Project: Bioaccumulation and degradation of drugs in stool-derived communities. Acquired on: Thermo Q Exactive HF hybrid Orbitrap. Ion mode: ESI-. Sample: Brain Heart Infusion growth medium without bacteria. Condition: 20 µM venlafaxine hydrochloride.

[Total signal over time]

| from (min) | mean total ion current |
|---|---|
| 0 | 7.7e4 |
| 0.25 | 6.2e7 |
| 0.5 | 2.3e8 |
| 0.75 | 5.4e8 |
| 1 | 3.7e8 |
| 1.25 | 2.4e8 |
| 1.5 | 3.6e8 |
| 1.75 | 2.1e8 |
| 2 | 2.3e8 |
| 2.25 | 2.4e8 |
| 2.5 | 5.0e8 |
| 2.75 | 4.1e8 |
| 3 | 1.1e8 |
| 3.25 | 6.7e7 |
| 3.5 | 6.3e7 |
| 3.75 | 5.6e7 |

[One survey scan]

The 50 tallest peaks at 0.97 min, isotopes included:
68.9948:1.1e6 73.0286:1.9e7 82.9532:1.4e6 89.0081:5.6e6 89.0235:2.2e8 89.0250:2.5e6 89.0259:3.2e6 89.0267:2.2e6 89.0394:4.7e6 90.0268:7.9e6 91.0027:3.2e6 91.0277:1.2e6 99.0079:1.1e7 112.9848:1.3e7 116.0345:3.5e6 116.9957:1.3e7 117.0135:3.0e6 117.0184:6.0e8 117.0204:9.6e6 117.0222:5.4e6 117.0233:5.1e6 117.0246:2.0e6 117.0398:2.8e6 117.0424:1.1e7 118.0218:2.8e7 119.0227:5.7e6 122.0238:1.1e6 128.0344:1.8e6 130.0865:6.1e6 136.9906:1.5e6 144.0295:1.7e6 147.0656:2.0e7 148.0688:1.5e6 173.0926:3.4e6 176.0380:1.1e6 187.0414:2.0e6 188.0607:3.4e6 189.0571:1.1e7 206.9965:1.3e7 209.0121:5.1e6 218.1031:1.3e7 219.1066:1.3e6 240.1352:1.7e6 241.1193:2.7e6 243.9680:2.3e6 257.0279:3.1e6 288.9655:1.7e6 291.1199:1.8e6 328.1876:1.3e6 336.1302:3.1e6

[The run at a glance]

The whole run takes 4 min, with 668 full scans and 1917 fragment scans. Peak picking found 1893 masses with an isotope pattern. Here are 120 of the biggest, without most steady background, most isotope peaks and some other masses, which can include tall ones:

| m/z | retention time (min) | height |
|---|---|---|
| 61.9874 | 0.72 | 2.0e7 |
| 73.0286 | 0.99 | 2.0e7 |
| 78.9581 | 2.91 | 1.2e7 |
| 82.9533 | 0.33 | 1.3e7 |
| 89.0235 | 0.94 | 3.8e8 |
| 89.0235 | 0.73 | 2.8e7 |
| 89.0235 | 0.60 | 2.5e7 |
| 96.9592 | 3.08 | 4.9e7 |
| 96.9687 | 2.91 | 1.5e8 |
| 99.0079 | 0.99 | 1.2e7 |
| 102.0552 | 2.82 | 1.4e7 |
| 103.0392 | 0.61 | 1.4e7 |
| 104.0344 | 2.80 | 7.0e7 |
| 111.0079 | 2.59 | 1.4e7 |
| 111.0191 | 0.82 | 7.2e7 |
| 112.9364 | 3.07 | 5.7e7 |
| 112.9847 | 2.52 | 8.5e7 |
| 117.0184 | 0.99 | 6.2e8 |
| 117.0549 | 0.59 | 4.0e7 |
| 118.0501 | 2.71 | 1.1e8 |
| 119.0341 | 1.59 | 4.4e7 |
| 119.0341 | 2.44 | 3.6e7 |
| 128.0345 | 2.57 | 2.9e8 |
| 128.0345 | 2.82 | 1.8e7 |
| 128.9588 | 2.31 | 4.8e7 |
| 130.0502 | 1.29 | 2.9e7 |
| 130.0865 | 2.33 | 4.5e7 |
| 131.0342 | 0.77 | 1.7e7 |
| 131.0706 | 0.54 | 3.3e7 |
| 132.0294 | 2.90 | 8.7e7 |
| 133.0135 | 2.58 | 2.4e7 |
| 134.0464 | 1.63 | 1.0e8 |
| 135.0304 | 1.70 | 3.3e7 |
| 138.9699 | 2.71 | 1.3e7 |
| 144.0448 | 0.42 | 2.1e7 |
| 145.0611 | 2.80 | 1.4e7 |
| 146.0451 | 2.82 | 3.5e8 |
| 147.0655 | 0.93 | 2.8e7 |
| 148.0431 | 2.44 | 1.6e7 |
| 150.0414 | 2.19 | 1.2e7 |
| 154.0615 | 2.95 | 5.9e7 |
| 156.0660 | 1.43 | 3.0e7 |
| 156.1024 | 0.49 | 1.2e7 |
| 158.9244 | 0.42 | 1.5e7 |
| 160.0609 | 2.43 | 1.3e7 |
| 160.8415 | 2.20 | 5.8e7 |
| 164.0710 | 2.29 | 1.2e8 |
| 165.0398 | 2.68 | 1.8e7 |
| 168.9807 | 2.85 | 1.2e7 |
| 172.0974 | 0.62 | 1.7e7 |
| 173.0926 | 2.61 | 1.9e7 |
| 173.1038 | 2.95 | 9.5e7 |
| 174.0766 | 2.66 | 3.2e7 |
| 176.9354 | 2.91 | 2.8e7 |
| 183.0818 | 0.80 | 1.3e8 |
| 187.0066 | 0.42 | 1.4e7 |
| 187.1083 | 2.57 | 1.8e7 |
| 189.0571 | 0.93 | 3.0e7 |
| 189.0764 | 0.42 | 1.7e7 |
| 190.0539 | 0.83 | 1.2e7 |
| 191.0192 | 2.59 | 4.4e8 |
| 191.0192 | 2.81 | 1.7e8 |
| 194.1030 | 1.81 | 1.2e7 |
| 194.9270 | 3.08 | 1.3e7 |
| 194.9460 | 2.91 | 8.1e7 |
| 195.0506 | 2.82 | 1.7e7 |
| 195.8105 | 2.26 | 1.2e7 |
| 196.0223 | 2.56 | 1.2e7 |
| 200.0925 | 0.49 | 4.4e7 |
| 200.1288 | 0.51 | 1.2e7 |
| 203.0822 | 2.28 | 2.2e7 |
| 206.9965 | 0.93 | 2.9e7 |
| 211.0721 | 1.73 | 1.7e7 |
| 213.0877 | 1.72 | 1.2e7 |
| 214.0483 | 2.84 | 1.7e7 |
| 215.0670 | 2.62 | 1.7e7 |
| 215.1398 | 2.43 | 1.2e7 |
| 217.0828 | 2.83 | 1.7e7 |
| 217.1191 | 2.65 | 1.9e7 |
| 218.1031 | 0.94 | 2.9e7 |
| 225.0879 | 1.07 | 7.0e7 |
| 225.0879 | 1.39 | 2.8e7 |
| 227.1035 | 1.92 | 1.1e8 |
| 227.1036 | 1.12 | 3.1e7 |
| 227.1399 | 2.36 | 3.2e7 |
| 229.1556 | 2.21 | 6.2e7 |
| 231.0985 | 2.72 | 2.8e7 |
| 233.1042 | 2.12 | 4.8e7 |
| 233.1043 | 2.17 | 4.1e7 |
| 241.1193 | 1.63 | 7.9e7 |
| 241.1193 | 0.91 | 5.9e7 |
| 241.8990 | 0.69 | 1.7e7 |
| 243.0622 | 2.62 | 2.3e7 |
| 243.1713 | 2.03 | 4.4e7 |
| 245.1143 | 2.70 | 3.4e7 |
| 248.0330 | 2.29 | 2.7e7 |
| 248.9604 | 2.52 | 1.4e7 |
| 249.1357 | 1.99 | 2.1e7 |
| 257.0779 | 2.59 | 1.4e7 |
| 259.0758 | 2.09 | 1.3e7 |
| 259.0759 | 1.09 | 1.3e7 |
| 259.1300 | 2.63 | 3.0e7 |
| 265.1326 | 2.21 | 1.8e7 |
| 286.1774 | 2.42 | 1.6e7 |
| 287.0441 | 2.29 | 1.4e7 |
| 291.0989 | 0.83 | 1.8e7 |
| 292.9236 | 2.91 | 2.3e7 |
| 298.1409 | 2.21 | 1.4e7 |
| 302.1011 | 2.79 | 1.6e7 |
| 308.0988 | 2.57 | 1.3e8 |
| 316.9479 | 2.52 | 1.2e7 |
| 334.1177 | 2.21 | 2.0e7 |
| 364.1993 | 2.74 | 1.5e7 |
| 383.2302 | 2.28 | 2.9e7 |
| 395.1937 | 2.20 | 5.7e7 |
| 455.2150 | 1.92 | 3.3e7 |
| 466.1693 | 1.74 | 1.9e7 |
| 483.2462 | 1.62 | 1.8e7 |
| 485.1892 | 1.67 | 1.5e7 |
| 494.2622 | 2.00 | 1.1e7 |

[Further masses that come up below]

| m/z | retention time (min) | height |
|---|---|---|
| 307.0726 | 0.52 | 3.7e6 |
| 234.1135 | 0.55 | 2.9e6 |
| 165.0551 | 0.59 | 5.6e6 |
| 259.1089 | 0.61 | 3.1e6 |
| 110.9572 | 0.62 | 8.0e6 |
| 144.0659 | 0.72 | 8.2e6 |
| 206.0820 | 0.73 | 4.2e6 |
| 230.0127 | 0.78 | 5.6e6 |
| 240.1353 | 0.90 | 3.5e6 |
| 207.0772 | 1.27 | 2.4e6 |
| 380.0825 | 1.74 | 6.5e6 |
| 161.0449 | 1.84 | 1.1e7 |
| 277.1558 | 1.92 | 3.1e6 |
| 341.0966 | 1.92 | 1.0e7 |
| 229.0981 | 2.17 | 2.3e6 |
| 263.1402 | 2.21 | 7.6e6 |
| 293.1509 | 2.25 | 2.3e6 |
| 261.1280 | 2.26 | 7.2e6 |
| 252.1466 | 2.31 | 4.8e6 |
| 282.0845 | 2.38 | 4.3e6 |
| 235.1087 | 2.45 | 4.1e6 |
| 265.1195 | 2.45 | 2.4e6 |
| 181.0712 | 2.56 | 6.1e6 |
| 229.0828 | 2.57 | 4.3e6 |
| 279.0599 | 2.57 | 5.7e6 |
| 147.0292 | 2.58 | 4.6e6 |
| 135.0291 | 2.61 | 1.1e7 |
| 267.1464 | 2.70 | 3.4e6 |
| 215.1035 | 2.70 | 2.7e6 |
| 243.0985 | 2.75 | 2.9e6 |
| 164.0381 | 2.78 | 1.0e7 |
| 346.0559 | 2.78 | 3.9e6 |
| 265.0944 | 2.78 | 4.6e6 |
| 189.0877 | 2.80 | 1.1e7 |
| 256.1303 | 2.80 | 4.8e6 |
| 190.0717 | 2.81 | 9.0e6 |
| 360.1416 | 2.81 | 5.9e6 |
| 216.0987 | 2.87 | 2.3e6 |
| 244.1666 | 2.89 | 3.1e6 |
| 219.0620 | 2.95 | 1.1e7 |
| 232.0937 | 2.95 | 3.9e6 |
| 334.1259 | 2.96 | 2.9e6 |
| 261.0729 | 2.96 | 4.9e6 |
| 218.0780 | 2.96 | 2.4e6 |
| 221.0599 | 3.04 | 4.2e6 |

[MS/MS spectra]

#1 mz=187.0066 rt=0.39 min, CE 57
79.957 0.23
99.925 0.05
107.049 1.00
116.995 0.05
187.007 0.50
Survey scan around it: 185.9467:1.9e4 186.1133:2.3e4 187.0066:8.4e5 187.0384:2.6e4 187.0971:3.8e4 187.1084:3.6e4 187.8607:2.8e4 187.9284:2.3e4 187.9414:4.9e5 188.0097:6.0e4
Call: [M-H]- of C7H8O4S, probably p-Cresol sulfate, Cc1ccc(OS(=O)(=O)O)cc1. Estimated probability 0.73. Likely class: Organic sulfuric acids and derivatives.
Possible structures for C7H8O4S [M-H]- (probability): 73% p-Cresol sulfate, Cc1ccc(OS(=O)(=O)O)cc1; 5% o-cresol sulfate, Cc1ccccc1OS(=O)(=O)O; 22% none of these
Peak formulas, by exact mass: 107.049 C7H7O- (*Oc1ccc(C)cc1); 187.007 C7H7O4S- precursor

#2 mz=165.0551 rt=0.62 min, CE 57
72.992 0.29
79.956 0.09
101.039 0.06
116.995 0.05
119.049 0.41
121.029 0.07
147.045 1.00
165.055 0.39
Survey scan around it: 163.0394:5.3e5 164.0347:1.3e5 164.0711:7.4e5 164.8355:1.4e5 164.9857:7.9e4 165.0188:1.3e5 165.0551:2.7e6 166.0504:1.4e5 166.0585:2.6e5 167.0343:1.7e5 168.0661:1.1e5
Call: [M-H]- of 3-phenyllactic acid (C9H10O3); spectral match. O=C(O)C(O)Cc1ccccc1. Belongs to Phenylpropanoids and polyketides > Phenylpropanoic acids.
Peak formulas, by exact mass: 72.992 C2HO3-; 101.039 C8H5-; 119.049 C8H7O-; 147.045 C9H7O2-; 165.055 C9H9O3- precursor

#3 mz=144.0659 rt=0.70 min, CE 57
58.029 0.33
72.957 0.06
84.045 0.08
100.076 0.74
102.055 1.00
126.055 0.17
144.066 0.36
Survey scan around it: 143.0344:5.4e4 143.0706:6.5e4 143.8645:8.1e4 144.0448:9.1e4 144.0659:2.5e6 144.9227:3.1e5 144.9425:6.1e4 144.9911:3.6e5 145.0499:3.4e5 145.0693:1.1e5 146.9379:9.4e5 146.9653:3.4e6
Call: [M-H]-, C6H11NO3, N(CCCC(=O)O)=C(C)O, 4-acetamidobutanoate [level 2]. Class: Organic acids and derivatives > Carboxylic acids and derivatives.
Peak formulas, by exact mass: 58.029 C2H4NO-; 84.045 C4H6NO- (*CCN=C(C)O); 100.076 C5H10NO-; 102.055 C4H8NO2-; 126.055 C6H8NO2-; 144.066 C6H10NO3- precursor

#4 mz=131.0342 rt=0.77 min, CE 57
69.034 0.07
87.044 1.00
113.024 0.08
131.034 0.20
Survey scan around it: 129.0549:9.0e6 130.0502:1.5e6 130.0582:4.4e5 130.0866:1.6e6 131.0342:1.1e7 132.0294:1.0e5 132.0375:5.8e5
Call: [M-H]- of C5H8O4; best candidate, uncertain: Glutaric acid, O=C(O)CCCC(=O)O. Estimated probability 0.65.
Possible structures for C5H8O4 [M-H]- (probability): 65% Glutaric acid, O=C(O)CCCC(=O)O; 4% Methylsuccinic acid, CC(CC(=O)O)C(=O)O; 3% 2-hydroxy-2-methyl-3-oxobutanoic acid, CC(=O)C(C)(O)C(=O)O; 28% none of these
Peak formulas, by exact mass: 69.034 C4H5O-; 87.044 C4H7O2-; 113.024 C5H5O3-; 131.034 C5H7O4- precursor

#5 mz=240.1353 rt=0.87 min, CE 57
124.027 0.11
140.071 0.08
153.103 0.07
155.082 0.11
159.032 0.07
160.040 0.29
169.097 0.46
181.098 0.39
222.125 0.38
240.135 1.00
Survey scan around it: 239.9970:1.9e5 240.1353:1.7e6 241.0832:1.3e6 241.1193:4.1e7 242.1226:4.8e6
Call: [M-H]- of C11H19N3O3; a weak lead is CC(C)CC1NC(=O)C(CCC(N)=O)NC1=O or something close to it. Estimated probability 0.57. Likely class: Carboxylic acids and derivatives.
Peak formulas, by exact mass: 140.071 C7H10NO2-; 153.103 C8H13N2O-; 155.082 C7H11N2O2-; 169.097 C8H13N2O2-; 181.098 C9H13N2O2-; 222.125 C11H16N3O2-; 240.135 C11H18N3O3- precursor

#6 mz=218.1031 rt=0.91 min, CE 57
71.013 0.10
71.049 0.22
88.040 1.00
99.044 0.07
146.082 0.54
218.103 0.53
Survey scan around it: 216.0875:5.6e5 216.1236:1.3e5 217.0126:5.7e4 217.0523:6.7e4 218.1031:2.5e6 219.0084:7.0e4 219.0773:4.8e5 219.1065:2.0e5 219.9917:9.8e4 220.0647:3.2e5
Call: pantothenic acid, C9H17NO5, [M-H]-, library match (level 2). SMILES OC(=O)CCNC(=O)C(O)C(C)(C)CO. Belongs to Organic oxygen compounds / Organooxygen compounds.
Peak formulas, by exact mass: 71.013 C3H3O2-; 71.049 C4H7O- (*C(C)(C)CO); 88.040 C3H6NO2-; 99.044 C5H7O2-; 146.082 C6H12NO3- (*NC(=O)C(O)C(C)(C)CO); 218.103 C9H16NO5- precursor

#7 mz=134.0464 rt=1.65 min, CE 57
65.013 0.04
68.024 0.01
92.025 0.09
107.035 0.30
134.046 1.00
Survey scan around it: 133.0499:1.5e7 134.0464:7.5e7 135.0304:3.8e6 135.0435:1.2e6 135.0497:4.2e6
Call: [M-H]- of C5H5N5; best candidate, uncertain: Adenine, Nc1nc[nH]c2ncnc1-2. A better scan would help confirm this. Estimated probability 0.61.
Possible structures for C5H5N5 [M-H]- (probability): 61% Adenine, Nc1nc[nH]c2ncnc1-2; 39% none of these
Peak formulas, by exact mass: 65.013 C3HN2-; 92.025 C4H2N3-; 107.035 C4H3N4-; 134.046 C5H4N5- precursor

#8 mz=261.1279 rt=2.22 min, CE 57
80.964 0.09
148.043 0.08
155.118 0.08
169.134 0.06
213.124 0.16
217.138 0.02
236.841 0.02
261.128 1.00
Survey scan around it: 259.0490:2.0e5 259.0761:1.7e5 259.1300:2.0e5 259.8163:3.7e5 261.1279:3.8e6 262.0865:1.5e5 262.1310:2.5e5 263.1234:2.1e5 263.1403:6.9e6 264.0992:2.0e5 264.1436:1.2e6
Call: [M-H]- of C11H22N2O3S; a weak lead is Leu-met, CSCCC(NC(=O)C(N)CC(C)C)C(=O)O or something close to it. Estimated probability 0.54. Likely class: Carboxylic acids and derivatives.
Possible structures for C11H22N2O3S [M-H]- (probability): 18% H-Ile-Met-OH, CCC(C)C(N)C(=O)NC(CCSC)C(=O)O; 18% Leu-met, CSCCC(NC(=O)C(N)CC(C)C)C(=O)O; 64% none of these
Peak formulas, by exact mass: 80.964 HO3S-; 148.043 C5H10NO2S-; 155.118 C8H15N2O-; 169.134 C9H17N2O-; 213.124 C10H17N2O3-; 217.138 C10H21N2OS-; 261.128 C11H21N2O3S- precursor

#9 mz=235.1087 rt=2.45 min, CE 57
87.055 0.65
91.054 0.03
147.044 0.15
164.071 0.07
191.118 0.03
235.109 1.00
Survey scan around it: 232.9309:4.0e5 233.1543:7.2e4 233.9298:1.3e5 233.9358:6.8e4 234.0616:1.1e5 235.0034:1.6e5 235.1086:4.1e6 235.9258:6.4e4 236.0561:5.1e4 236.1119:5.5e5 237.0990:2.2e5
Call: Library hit: Ala-phe; C12H16N2O3; [M-H]-; CC(N)C(=O)NC(Cc1ccccc1)C(=O)O. (Organic acids and derivatives > Carboxylic acids and derivatives).
Peak formulas, by exact mass: 87.055 C3H7N2O-; 91.054 C7H7- (*Cc1ccccc1); 147.044 C9H7O2- (*C(Cc1ccccc1)C(=O)O); 164.071 C9H10NO2- (*NC(Cc1ccccc1)C(=O)O); 191.118 C11H15N2O-; 235.109 C12H15N2O3- precursor

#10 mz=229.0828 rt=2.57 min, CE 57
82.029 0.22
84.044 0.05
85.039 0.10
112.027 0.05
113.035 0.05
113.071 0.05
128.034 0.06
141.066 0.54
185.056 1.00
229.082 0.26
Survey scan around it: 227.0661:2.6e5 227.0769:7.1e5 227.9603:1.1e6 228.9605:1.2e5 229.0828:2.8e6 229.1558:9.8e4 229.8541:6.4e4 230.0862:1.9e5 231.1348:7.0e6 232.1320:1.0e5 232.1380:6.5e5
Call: [M-H]- of C9H14N2O5; probably CC(O)C(NC(=O)C1CCC(=O)N1)C(=O)O or a near isomer. Estimated probability 0.72. Likely class: Carboxylic acids and derivatives.
Peak formulas, by exact mass: 82.029 C4H4NO-; 84.044 C4H6NO-; 85.039 C3H5N2O-; 113.035 C4H5N2O2-; 113.071 C5H9N2O-; 128.034 C5H6NO3-; 141.066 C6H9N2O2-; 185.056 C7H9N2O4-; 229.082 C9H13N2O5- precursor

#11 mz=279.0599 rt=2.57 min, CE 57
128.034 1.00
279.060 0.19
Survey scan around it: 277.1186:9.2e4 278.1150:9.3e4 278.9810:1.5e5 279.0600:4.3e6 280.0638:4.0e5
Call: [M+Na-2H]- of C10H14N2O6; a weak lead is PyroGlu-Glu, O=C(O)CCC(NC(=O)C1CCC(=O)N1)C(=O)O or something close to it. Estimated probability 0.65. Likely class: Carboxylic acids and derivatives. This ion alone may not settle the call.
Peak formulas, by exact mass: 128.034 C5H6NO3-; 279.060 C10H12N2NaO6- precursor

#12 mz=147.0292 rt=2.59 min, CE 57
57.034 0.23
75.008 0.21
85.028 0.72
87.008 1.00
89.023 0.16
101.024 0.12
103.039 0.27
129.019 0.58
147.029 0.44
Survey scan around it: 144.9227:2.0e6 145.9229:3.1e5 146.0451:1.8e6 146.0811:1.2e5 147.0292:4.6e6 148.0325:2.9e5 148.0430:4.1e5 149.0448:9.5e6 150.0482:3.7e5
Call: Level 2: Citramalic acid | C5H8O5 | [M-H]- | CC(O)(CC(=O)O)C(=O)O. Class: Lipids and lipid-like molecules > Fatty Acyls.
Peak formulas, by exact mass: 57.034 C3H5O-; 85.028 C4H5O2-; 87.008 C3H3O3-; 101.024 C4H5O3-; 103.039 C4H7O3-; 129.019 C5H5O4-; 147.029 C5H7O5- precursor

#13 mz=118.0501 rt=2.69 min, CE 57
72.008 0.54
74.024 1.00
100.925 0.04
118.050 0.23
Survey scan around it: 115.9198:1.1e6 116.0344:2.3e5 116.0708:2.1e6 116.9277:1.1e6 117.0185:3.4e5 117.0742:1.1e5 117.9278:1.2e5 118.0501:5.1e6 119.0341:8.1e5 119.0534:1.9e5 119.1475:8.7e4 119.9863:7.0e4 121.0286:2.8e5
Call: C4H9NO3, seen as [M-H]-; assigned to threonine, CC(O)C(N)C(=O)O. Estimated probability 0.93. Likely class: Carboxylic acids and derivatives.
Possible structures for C4H9NO3 [M-H]- (probability): 93% threonine, CC(O)C(N)C(=O)O; 7% none of these
Peak formulas, by exact mass: 72.008 C2H2NO2-; 74.024 C2H4NO2- glycinate; 118.050 C4H8NO3- precursor

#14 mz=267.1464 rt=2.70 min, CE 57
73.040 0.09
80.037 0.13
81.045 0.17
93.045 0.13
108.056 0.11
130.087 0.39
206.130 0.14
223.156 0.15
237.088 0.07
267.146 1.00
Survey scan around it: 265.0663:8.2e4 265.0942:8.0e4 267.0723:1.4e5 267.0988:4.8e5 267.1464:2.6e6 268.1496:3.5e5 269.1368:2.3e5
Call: [M-H]- of C12H20N4O3; a weak lead is Histidinyl-Leucine, CC(C)CC(NC(=O)C(N)Cc1c[nH]cn1)C(=O)O or something close to it. Estimated probability 0.58. Likely class: Carboxylic acids and derivatives.
Possible structures for C12H20N4O3 [M-H]- (probability): 26% Histidinyl-Leucine, CC(C)CC(NC(=O)C(N)Cc1c[nH]cn1)C(=O)O; 16% Histidinyl-Isoleucine, CCC(C)C(NC(=O)C(N)Cc1c[nH]cn1)C(=O)O; 58% none of these
Peak formulas, by exact mass: 73.040 C2H5N2O-; 81.045 C4H5N2-; 93.045 C5H5N2-; 108.056 C5H6N3-; 130.087 C6H12NO2-; 206.130 C11H16N3O-; 223.156 C11H19N4O-; 267.146 C12H19N4O3- precursor

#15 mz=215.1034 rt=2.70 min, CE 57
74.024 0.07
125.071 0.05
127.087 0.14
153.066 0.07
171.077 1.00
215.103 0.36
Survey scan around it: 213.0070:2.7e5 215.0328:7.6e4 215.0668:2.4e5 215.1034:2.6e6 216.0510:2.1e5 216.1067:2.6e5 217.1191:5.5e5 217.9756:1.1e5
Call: [M-H]- of C9H16N2O4; probably prolylthreonine, CC(O)C(NC(=O)C1CCCN1)C(=O)O or a near isomer. Estimated probability 0.74. Likely class: Carboxylic acids and derivatives.
Peak formulas, by exact mass: 74.024 C2H4NO2-; 125.071 C6H9N2O-; 127.087 C6H11N2O-; 153.066 C7H9N2O2-; 171.077 C7H11N2O3-; 215.103 C9H15N2O4- precursor

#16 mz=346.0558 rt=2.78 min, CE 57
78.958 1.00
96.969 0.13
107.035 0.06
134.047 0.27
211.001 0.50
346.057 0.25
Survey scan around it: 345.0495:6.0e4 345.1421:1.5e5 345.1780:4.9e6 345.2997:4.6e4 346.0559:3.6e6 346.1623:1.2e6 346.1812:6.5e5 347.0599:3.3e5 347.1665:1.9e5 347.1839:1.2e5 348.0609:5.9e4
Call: C10H14N5O7P, seen as [M-H]-. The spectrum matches 3'-AMP, c1nc(N)c2ncn(C3OC(CO)C(OP(=O)(O)O)C3O)c2n1 (MSI level 2). Alternative with the same formula: adenosine 5'-monophosphate (Nc1ncnc2c1ncn2C1OC(COP(=O)(O)O)C(O)C1O). (Nucleosides, nucleotides, and analogues > Ribonucleoside 3'-phosphates).
Peak formulas, by exact mass: 78.958 O3P-; 96.969 H2O4P-; 346.057 C10H13N5O7P- precursor

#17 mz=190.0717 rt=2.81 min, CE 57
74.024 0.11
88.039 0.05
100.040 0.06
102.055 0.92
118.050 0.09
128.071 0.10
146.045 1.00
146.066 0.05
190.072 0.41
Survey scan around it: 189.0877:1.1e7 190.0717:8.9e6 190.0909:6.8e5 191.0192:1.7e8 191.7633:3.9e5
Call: [M-H]- of C7H13NO5; best candidate, uncertain: N-lactoylthreonine, CC(O)C(=O)NC(C(=O)O)C(C)O. Estimated probability 0.64. Likely class: Carboxylic acids and derivatives.
Possible structures for C7H13NO5 [M-H]- (probability): 64% N-lactoylthreonine, CC(O)C(=O)NC(C(=O)O)C(C)O; 36% none of these
Peak formulas, by exact mass: 74.024 C2H4NO2-; 88.039 C3H6NO2-; 100.040 C4H6NO2-; 102.055 C4H8NO2-; 118.050 C4H8NO3-; 128.071 C6H10NO2-; 146.045 C5H8NO4-; 190.072 C7H12NO5- precursor

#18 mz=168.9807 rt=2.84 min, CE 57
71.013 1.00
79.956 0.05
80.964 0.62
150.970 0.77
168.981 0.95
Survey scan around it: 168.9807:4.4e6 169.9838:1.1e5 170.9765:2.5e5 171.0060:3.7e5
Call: [M-H]- of C3H6O6S, probably 3-sulfolactic acid, O=C(O)C(O)CS(=O)(=O)O. Estimated probability 0.77.
Possible structures for C3H6O6S [M-H]- (probability): 77% 3-sulfolactic acid, O=C(O)C(O)CS(=O)(=O)O; 23% none of these
Peak formulas, by exact mass: 71.013 C3H3O2-; 80.964 HO3S-; 150.970 C3H3O5S-; 168.981 C3H5O6S- precursor

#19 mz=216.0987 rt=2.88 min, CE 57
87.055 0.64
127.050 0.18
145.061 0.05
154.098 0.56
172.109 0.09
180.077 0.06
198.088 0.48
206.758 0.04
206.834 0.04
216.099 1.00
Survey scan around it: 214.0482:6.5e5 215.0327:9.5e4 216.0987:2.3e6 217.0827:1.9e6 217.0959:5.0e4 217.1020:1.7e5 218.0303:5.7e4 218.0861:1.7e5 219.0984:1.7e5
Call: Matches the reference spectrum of Alanyl-l-glutamine. Formula C8H15N3O4, ion [M-H]-, structure CC(N)C(=O)NC(CCC(N)=O)C(=O)O. Class: Carboxylic acids and derivatives.
Peak formulas, by exact mass: 87.055 C3H7N2O-; 127.050 C5H7N2O2-; 145.061 C5H9N2O3-; 154.098 C7H12N3O-; 172.109 C7H14N3O2-; 180.077 C8H10N3O2-; 198.088 C8H12N3O3-; 216.099 C8H14N3O4- precursor

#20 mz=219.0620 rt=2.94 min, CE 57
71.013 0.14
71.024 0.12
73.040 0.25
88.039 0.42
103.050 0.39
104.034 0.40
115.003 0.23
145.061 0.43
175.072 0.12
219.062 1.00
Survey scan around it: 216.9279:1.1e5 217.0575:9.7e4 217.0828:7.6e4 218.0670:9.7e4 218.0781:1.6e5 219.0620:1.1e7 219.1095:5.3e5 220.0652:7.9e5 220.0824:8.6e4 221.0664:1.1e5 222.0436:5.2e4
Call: [M-H]- of C7H12N2O6; a weak lead is H-ser-asp-oh, NC(CO)C(=O)NC(CC(=O)O)C(=O)O or something close to it. Estimated probability 0.63. Likely class: Carboxylic acids and derivatives.
Peak formulas, by exact mass: 71.013 C3H3O2-; 71.024 C2H3N2O-; 73.040 C2H5N2O-; 88.039 C3H6NO2-; 103.050 C3H7N2O2-; 104.034 C3H6NO3-; 115.003 C4H3O4-; 145.061 C5H9N2O3-; 175.072 C6H11N2O4-; 219.062 C7H11N2O6- precursor

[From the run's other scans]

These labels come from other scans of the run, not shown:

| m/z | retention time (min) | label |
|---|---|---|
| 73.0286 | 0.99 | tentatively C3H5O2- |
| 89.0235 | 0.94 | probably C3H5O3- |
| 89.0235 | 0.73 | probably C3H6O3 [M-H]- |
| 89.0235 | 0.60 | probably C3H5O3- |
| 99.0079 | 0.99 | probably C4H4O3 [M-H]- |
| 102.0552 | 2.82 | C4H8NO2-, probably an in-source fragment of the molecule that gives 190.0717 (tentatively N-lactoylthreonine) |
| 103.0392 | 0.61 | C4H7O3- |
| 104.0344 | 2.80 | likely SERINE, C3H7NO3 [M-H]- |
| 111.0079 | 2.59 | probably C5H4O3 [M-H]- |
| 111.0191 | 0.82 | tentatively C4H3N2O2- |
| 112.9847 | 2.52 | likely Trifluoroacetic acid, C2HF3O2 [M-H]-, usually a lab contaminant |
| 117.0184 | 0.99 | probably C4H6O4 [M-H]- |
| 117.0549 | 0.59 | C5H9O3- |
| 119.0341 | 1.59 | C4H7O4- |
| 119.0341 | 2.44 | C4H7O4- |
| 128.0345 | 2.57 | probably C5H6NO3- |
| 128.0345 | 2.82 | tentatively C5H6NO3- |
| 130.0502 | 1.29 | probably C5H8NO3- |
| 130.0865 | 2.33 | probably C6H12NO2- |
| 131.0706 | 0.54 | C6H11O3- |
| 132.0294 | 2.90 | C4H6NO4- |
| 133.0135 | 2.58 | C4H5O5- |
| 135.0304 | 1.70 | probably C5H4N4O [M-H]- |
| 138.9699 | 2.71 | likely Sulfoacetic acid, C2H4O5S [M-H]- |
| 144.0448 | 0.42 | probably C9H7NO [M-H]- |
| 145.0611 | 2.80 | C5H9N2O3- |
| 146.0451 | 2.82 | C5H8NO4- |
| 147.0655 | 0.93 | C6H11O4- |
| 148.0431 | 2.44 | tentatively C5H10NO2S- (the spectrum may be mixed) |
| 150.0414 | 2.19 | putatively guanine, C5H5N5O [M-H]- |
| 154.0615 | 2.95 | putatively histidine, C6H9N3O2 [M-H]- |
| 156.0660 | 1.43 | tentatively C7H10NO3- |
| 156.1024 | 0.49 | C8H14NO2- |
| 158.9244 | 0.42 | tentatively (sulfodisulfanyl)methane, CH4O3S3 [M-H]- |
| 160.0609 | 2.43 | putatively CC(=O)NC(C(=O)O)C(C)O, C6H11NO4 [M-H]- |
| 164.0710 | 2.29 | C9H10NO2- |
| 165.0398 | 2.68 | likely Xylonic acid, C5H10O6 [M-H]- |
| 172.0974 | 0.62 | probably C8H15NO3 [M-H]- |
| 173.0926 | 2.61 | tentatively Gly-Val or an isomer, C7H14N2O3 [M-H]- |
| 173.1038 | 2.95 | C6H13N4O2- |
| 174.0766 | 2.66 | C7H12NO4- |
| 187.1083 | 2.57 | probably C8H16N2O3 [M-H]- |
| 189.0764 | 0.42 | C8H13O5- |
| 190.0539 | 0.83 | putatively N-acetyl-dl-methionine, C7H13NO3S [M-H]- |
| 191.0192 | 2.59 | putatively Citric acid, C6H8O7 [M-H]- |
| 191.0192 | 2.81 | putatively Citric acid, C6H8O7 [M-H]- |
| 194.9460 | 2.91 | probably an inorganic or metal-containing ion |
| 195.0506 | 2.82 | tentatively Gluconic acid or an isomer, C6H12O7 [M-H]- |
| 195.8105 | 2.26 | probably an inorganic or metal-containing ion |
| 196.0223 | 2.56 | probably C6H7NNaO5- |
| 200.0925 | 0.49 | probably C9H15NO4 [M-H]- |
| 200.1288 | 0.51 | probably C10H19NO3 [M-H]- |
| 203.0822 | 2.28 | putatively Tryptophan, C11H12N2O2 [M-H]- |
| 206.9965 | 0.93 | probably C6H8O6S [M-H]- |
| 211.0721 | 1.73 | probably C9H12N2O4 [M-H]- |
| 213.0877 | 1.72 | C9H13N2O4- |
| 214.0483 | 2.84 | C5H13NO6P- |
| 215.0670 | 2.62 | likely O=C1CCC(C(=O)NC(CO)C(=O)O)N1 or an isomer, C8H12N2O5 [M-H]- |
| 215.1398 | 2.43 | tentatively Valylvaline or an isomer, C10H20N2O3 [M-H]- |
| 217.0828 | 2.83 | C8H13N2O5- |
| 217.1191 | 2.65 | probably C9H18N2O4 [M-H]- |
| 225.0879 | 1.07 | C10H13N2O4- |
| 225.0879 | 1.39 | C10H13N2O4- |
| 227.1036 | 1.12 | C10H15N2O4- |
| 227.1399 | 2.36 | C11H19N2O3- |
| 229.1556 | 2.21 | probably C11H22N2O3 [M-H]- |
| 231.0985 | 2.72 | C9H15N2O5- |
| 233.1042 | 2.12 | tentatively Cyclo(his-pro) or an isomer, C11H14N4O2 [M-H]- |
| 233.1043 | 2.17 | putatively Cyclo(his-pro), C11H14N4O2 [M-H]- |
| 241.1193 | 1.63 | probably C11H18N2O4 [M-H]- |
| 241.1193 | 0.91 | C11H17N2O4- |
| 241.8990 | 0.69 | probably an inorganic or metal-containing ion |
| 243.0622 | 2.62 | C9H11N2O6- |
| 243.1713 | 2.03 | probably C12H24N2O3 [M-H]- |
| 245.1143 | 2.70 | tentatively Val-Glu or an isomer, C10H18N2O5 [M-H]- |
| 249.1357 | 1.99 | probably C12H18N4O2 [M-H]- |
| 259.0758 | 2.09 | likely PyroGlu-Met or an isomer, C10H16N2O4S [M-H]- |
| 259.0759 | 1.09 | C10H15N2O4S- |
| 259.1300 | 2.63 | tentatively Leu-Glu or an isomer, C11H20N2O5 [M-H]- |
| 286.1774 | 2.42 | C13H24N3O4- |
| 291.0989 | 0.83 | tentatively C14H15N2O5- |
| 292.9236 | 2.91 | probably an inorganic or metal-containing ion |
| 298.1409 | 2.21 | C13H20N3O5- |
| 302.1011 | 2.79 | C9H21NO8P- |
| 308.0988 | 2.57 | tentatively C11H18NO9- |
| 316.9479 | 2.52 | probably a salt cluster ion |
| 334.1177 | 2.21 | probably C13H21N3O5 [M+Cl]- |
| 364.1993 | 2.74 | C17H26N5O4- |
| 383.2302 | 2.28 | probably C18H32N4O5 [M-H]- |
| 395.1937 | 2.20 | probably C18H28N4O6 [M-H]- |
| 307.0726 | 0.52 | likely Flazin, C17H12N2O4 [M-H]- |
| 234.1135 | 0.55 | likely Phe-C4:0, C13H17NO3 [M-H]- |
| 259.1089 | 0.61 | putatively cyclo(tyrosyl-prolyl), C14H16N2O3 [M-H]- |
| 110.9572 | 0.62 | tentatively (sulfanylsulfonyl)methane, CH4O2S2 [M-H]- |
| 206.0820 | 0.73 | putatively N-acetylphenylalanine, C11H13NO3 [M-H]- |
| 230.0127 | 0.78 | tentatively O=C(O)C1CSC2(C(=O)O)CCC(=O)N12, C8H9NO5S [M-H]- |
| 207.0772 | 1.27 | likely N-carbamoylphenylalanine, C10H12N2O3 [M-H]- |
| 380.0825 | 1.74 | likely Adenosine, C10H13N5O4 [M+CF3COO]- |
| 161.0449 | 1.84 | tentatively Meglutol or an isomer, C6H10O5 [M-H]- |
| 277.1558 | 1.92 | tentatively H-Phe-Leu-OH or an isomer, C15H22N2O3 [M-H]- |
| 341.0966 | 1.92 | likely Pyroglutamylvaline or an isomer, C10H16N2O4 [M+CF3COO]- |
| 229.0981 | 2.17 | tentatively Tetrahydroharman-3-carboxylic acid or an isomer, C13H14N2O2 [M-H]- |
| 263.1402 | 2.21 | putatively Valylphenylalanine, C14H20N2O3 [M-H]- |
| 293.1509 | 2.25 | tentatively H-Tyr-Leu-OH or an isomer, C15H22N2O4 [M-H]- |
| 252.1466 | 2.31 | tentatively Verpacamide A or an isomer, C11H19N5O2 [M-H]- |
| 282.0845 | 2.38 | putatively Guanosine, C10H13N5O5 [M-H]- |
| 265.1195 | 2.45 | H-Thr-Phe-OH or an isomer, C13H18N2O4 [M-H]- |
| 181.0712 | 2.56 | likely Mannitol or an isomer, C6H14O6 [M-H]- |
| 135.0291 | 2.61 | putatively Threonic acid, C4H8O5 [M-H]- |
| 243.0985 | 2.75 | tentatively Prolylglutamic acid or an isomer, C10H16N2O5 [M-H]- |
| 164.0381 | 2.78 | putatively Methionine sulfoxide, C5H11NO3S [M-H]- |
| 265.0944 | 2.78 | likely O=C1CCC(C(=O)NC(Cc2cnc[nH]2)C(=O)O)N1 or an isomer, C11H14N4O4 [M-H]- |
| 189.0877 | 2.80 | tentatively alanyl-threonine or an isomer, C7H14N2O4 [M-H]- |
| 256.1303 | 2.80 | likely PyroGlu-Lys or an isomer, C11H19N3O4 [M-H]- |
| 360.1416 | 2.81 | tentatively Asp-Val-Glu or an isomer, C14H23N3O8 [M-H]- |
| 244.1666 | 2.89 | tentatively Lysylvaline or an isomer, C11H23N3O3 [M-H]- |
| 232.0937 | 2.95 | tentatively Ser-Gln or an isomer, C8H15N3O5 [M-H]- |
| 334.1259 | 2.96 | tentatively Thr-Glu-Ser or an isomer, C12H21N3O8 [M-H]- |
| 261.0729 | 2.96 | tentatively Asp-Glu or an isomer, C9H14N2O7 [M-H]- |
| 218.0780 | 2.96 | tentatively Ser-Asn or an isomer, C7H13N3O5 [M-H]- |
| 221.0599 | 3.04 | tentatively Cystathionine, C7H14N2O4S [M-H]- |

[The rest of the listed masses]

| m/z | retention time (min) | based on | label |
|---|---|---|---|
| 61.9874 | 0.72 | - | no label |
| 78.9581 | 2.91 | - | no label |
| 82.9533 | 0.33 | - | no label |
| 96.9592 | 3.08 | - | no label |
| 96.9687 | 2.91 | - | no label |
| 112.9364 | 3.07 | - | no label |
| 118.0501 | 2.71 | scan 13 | threonine, C4H9NO3 [M-H]- |
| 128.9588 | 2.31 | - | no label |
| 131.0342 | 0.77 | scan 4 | tentatively Glutaric acid, C5H8O4 [M-H]- |
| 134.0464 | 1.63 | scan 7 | tentatively Adenine, C5H5N5 [M-H]- |
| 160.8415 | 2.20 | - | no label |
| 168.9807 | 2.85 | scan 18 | likely 3-sulfolactic acid, C3H6O6S [M-H]- |
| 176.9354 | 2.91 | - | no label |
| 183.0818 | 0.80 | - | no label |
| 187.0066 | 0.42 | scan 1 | likely p-Cresol sulfate, C7H8O4S [M-H]- |
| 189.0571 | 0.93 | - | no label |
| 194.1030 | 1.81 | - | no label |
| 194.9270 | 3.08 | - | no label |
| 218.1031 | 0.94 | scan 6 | putatively pantothenic acid, C9H17NO5 [M-H]- |
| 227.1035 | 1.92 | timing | probably [M-H]- of the molecule that gives 341.0966 (likely Pyroglutamylvaline or an isomer) |
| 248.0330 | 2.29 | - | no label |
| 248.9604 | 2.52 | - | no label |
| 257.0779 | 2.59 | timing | probably [M-H]- of the molecule that gives 279.0599 (tentatively PyroGlu-Glu or an isomer) |
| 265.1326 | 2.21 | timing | probably [M+Cl]- of the molecule that gives 229.1556 (C11H22N2O3) |
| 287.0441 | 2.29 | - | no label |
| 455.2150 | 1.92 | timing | probably [2M-H]- of the molecule that gives 341.0966 (likely Pyroglutamylvaline or an isomer) |
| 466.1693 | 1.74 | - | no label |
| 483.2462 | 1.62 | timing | probably [2M-H]- of the molecule that gives 241.1193 (C11H18N2O4) |
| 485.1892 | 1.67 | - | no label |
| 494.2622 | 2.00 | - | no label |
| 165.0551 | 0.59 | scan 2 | putatively 3-phenyllactic acid, C9H10O3 [M-H]- |
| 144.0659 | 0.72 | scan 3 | putatively 4-acetamidobutanoate, C6H11NO3 [M-H]- |
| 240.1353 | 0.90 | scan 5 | tentatively CC(C)CC1NC(=O)C(CCC(N)=O)NC1=O or an isomer, C11H19N3O3 [M-H]- |
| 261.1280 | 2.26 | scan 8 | tentatively Leu-met or an isomer, C11H22N2O3S [M-H]- |
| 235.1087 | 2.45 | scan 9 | putatively Ala-phe, C12H16N2O3 [M-H]- |
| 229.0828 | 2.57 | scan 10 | likely CC(O)C(NC(=O)C1CCC(=O)N1)C(=O)O or an isomer, C9H14N2O5 [M-H]- |
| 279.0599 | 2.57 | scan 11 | tentatively PyroGlu-Glu or an isomer, C10H14N2O6 [M+Na-2H]- |
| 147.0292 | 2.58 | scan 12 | putatively Citramalic acid, C5H8O5 [M-H]- |
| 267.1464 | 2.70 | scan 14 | tentatively Histidinyl-Leucine or an isomer, C12H20N4O3 [M-H]- |
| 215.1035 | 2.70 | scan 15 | likely prolylthreonine or an isomer, C9H16N2O4 [M-H]- |
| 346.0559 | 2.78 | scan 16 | putatively 3'-AMP or an isomer, C10H14N5O7P [M-H]- |
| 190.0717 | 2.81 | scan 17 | tentatively N-lactoylthreonine, C7H13NO5 [M-H]- |
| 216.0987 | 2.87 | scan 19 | putatively Alanyl-l-glutamine, C8H15N3O4 [M-H]- |
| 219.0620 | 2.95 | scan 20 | tentatively H-ser-asp-oh or an isomer, C7H12N2O6 [M-H]- |

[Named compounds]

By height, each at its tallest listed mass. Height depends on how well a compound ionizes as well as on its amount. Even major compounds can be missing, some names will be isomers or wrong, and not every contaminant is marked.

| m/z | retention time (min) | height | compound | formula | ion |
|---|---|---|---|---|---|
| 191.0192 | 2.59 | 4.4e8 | putatively Citric acid | C6H8O7 | [M-H]- |
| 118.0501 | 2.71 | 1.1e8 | threonine | C4H9NO3 | [M-H]- |
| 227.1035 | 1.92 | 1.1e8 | likely Pyroglutamylvaline or an isomer | C10H16N2O4 | probably [M-H]- |
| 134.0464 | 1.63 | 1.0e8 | tentatively Adenine | C5H5N5 | [M-H]- |
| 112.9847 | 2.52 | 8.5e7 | likely Trifluoroacetic acid, usually a lab contaminant | C2HF3O2 | [M-H]- |
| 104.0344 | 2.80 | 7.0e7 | likely SERINE | C3H7NO3 | [M-H]- |
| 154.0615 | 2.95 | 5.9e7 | putatively histidine | C6H9N3O2 | [M-H]- |
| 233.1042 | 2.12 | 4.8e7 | tentatively Cyclo(his-pro) or an isomer | C11H14N4O2 | [M-H]- |
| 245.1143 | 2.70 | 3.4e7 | tentatively Val-Glu or an isomer | C10H18N2O5 | [M-H]- |
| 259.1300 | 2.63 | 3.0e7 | tentatively Leu-Glu or an isomer | C11H20N2O5 | [M-H]- |
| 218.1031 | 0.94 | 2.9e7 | putatively pantothenic acid | C9H17NO5 | [M-H]- |
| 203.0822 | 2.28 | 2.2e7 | putatively Tryptophan | C11H12N2O2 | [M-H]- |
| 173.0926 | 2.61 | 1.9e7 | tentatively Gly-Val or an isomer | C7H14N2O3 | [M-H]- |
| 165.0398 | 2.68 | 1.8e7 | likely Xylonic acid | C5H10O6 | [M-H]- |
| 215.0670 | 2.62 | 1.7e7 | likely O=C1CCC(C(=O)NC(CO)C(=O)O)N1 or an isomer | C8H12N2O5 | [M-H]- |
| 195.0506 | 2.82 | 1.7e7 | tentatively Gluconic acid or an isomer | C6H12O7 | [M-H]- |
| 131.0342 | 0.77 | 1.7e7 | tentatively Glutaric acid | C5H8O4 | [M-H]- |
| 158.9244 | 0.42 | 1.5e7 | tentatively (sulfodisulfanyl)methane | CH4O3S3 | [M-H]- |
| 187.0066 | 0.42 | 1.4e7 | likely p-Cresol sulfate | C7H8O4S | [M-H]- |
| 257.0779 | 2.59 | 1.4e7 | tentatively PyroGlu-Glu or an isomer | C10H14N2O6 | probably [M-H]- |
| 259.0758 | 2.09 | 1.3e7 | likely PyroGlu-Met or an isomer | C10H16N2O4S | [M-H]- |
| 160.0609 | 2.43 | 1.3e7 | putatively CC(=O)NC(C(=O)O)C(C)O | C6H11NO4 | [M-H]- |
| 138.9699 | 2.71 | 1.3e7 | likely Sulfoacetic acid | C2H4O5S | [M-H]- |
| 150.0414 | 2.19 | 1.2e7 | putatively guanine | C5H5N5O | [M-H]- |
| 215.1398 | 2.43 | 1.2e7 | tentatively Valylvaline or an isomer | C10H20N2O3 | [M-H]- |
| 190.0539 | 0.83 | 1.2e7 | putatively N-acetyl-dl-methionine | C7H13NO3S | [M-H]- |
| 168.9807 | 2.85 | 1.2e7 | likely 3-sulfolactic acid | C3H6O6S | [M-H]- |
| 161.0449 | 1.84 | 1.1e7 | tentatively Meglutol or an isomer | C6H10O5 | [M-H]- |
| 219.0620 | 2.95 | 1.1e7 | tentatively H-ser-asp-oh or an isomer | C7H12N2O6 | [M-H]- |
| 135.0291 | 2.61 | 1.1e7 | putatively Threonic acid | C4H8O5 | [M-H]- |
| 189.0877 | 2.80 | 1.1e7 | tentatively alanyl-threonine or an isomer | C7H14N2O4 | [M-H]- |
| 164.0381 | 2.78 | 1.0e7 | putatively Methionine sulfoxide | C5H11NO3S | [M-H]- |
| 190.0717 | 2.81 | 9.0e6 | tentatively N-lactoylthreonine | C7H13NO5 | [M-H]- |
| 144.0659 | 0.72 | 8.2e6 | putatively 4-acetamidobutanoate | C6H11NO3 | [M-H]- |
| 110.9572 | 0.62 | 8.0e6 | tentatively (sulfanylsulfonyl)methane | CH4O2S2 | [M-H]- |
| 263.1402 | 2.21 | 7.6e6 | putatively Valylphenylalanine | C14H20N2O3 | [M-H]- |
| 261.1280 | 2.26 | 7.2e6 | tentatively Leu-met or an isomer | C11H22N2O3S | [M-H]- |
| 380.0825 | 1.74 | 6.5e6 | likely Adenosine | C10H13N5O4 | [M+CF3COO]- |
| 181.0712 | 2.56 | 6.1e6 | likely Mannitol or an isomer | C6H14O6 | [M-H]- |
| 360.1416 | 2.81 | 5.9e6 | tentatively Asp-Val-Glu or an isomer | C14H23N3O8 | [M-H]- |
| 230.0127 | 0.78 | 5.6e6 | tentatively O=C(O)C1CSC2(C(=O)O)CCC(=O)N12 | C8H9NO5S | [M-H]- |
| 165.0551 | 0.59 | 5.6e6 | putatively 3-phenyllactic acid | C9H10O3 | [M-H]- |
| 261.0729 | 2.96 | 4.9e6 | tentatively Asp-Glu or an isomer | C9H14N2O7 | [M-H]- |
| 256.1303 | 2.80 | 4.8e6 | likely PyroGlu-Lys or an isomer | C11H19N3O4 | [M-H]- |
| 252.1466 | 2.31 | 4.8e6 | tentatively Verpacamide A or an isomer | C11H19N5O2 | [M-H]- |
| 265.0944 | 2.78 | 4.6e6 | likely O=C1CCC(C(=O)NC(Cc2cnc[nH]2)C(=O)O)N1 or an isomer | C11H14N4O4 | [M-H]- |
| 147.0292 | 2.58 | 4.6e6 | putatively Citramalic acid | C5H8O5 | [M-H]- |
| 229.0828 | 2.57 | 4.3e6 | likely CC(O)C(NC(=O)C1CCC(=O)N1)C(=O)O or an isomer | C9H14N2O5 | [M-H]- |
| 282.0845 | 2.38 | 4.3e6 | putatively Guanosine | C10H13N5O5 | [M-H]- |
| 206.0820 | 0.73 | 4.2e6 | putatively N-acetylphenylalanine | C11H13NO3 | [M-H]- |
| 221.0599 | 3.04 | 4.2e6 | tentatively Cystathionine | C7H14N2O4S | [M-H]- |
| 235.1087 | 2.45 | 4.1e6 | putatively Ala-phe | C12H16N2O3 | [M-H]- |
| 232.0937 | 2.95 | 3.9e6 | tentatively Ser-Gln or an isomer | C8H15N3O5 | [M-H]- |
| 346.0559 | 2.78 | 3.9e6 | putatively 3'-AMP or an isomer | C10H14N5O7P | [M-H]- |
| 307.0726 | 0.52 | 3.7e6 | likely Flazin | C17H12N2O4 | [M-H]- |
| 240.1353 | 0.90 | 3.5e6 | tentatively CC(C)CC1NC(=O)C(CCC(N)=O)NC1=O or an isomer | C11H19N3O3 | [M-H]- |
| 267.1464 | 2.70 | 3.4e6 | tentatively Histidinyl-Leucine or an isomer | C12H20N4O3 | [M-H]- |
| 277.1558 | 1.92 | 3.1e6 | tentatively H-Phe-Leu-OH or an isomer | C15H22N2O3 | [M-H]- |
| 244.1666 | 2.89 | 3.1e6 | tentatively Lysylvaline or an isomer | C11H23N3O3 | [M-H]- |
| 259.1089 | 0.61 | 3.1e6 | putatively cyclo(tyrosyl-prolyl) | C14H16N2O3 | [M-H]- |
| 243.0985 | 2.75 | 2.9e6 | tentatively Prolylglutamic acid or an isomer | C10H16N2O5 | [M-H]- |
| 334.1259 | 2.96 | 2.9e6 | tentatively Thr-Glu-Ser or an isomer | C12H21N3O8 | [M-H]- |
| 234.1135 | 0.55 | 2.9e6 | likely Phe-C4:0 | C13H17NO3 | [M-H]- |
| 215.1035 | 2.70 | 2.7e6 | likely prolylthreonine or an isomer | C9H16N2O4 | [M-H]- |
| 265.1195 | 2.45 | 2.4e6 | H-Thr-Phe-OH or an isomer | C13H18N2O4 | [M-H]- |
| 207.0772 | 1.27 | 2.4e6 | likely N-carbamoylphenylalanine | C10H12N2O3 | [M-H]- |
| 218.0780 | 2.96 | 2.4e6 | tentatively Ser-Asn or an isomer | C7H13N3O5 | [M-H]- |
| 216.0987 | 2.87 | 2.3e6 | putatively Alanyl-l-glutamine | C8H15N3O4 | [M-H]- |
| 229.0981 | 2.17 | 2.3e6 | tentatively Tetrahydroharman-3-carboxylic acid or an isomer | C13H14N2O2 | [M-H]- |
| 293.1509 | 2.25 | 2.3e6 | tentatively H-Tyr-Leu-OH or an isomer | C15H22N2O4 | [M-H]- |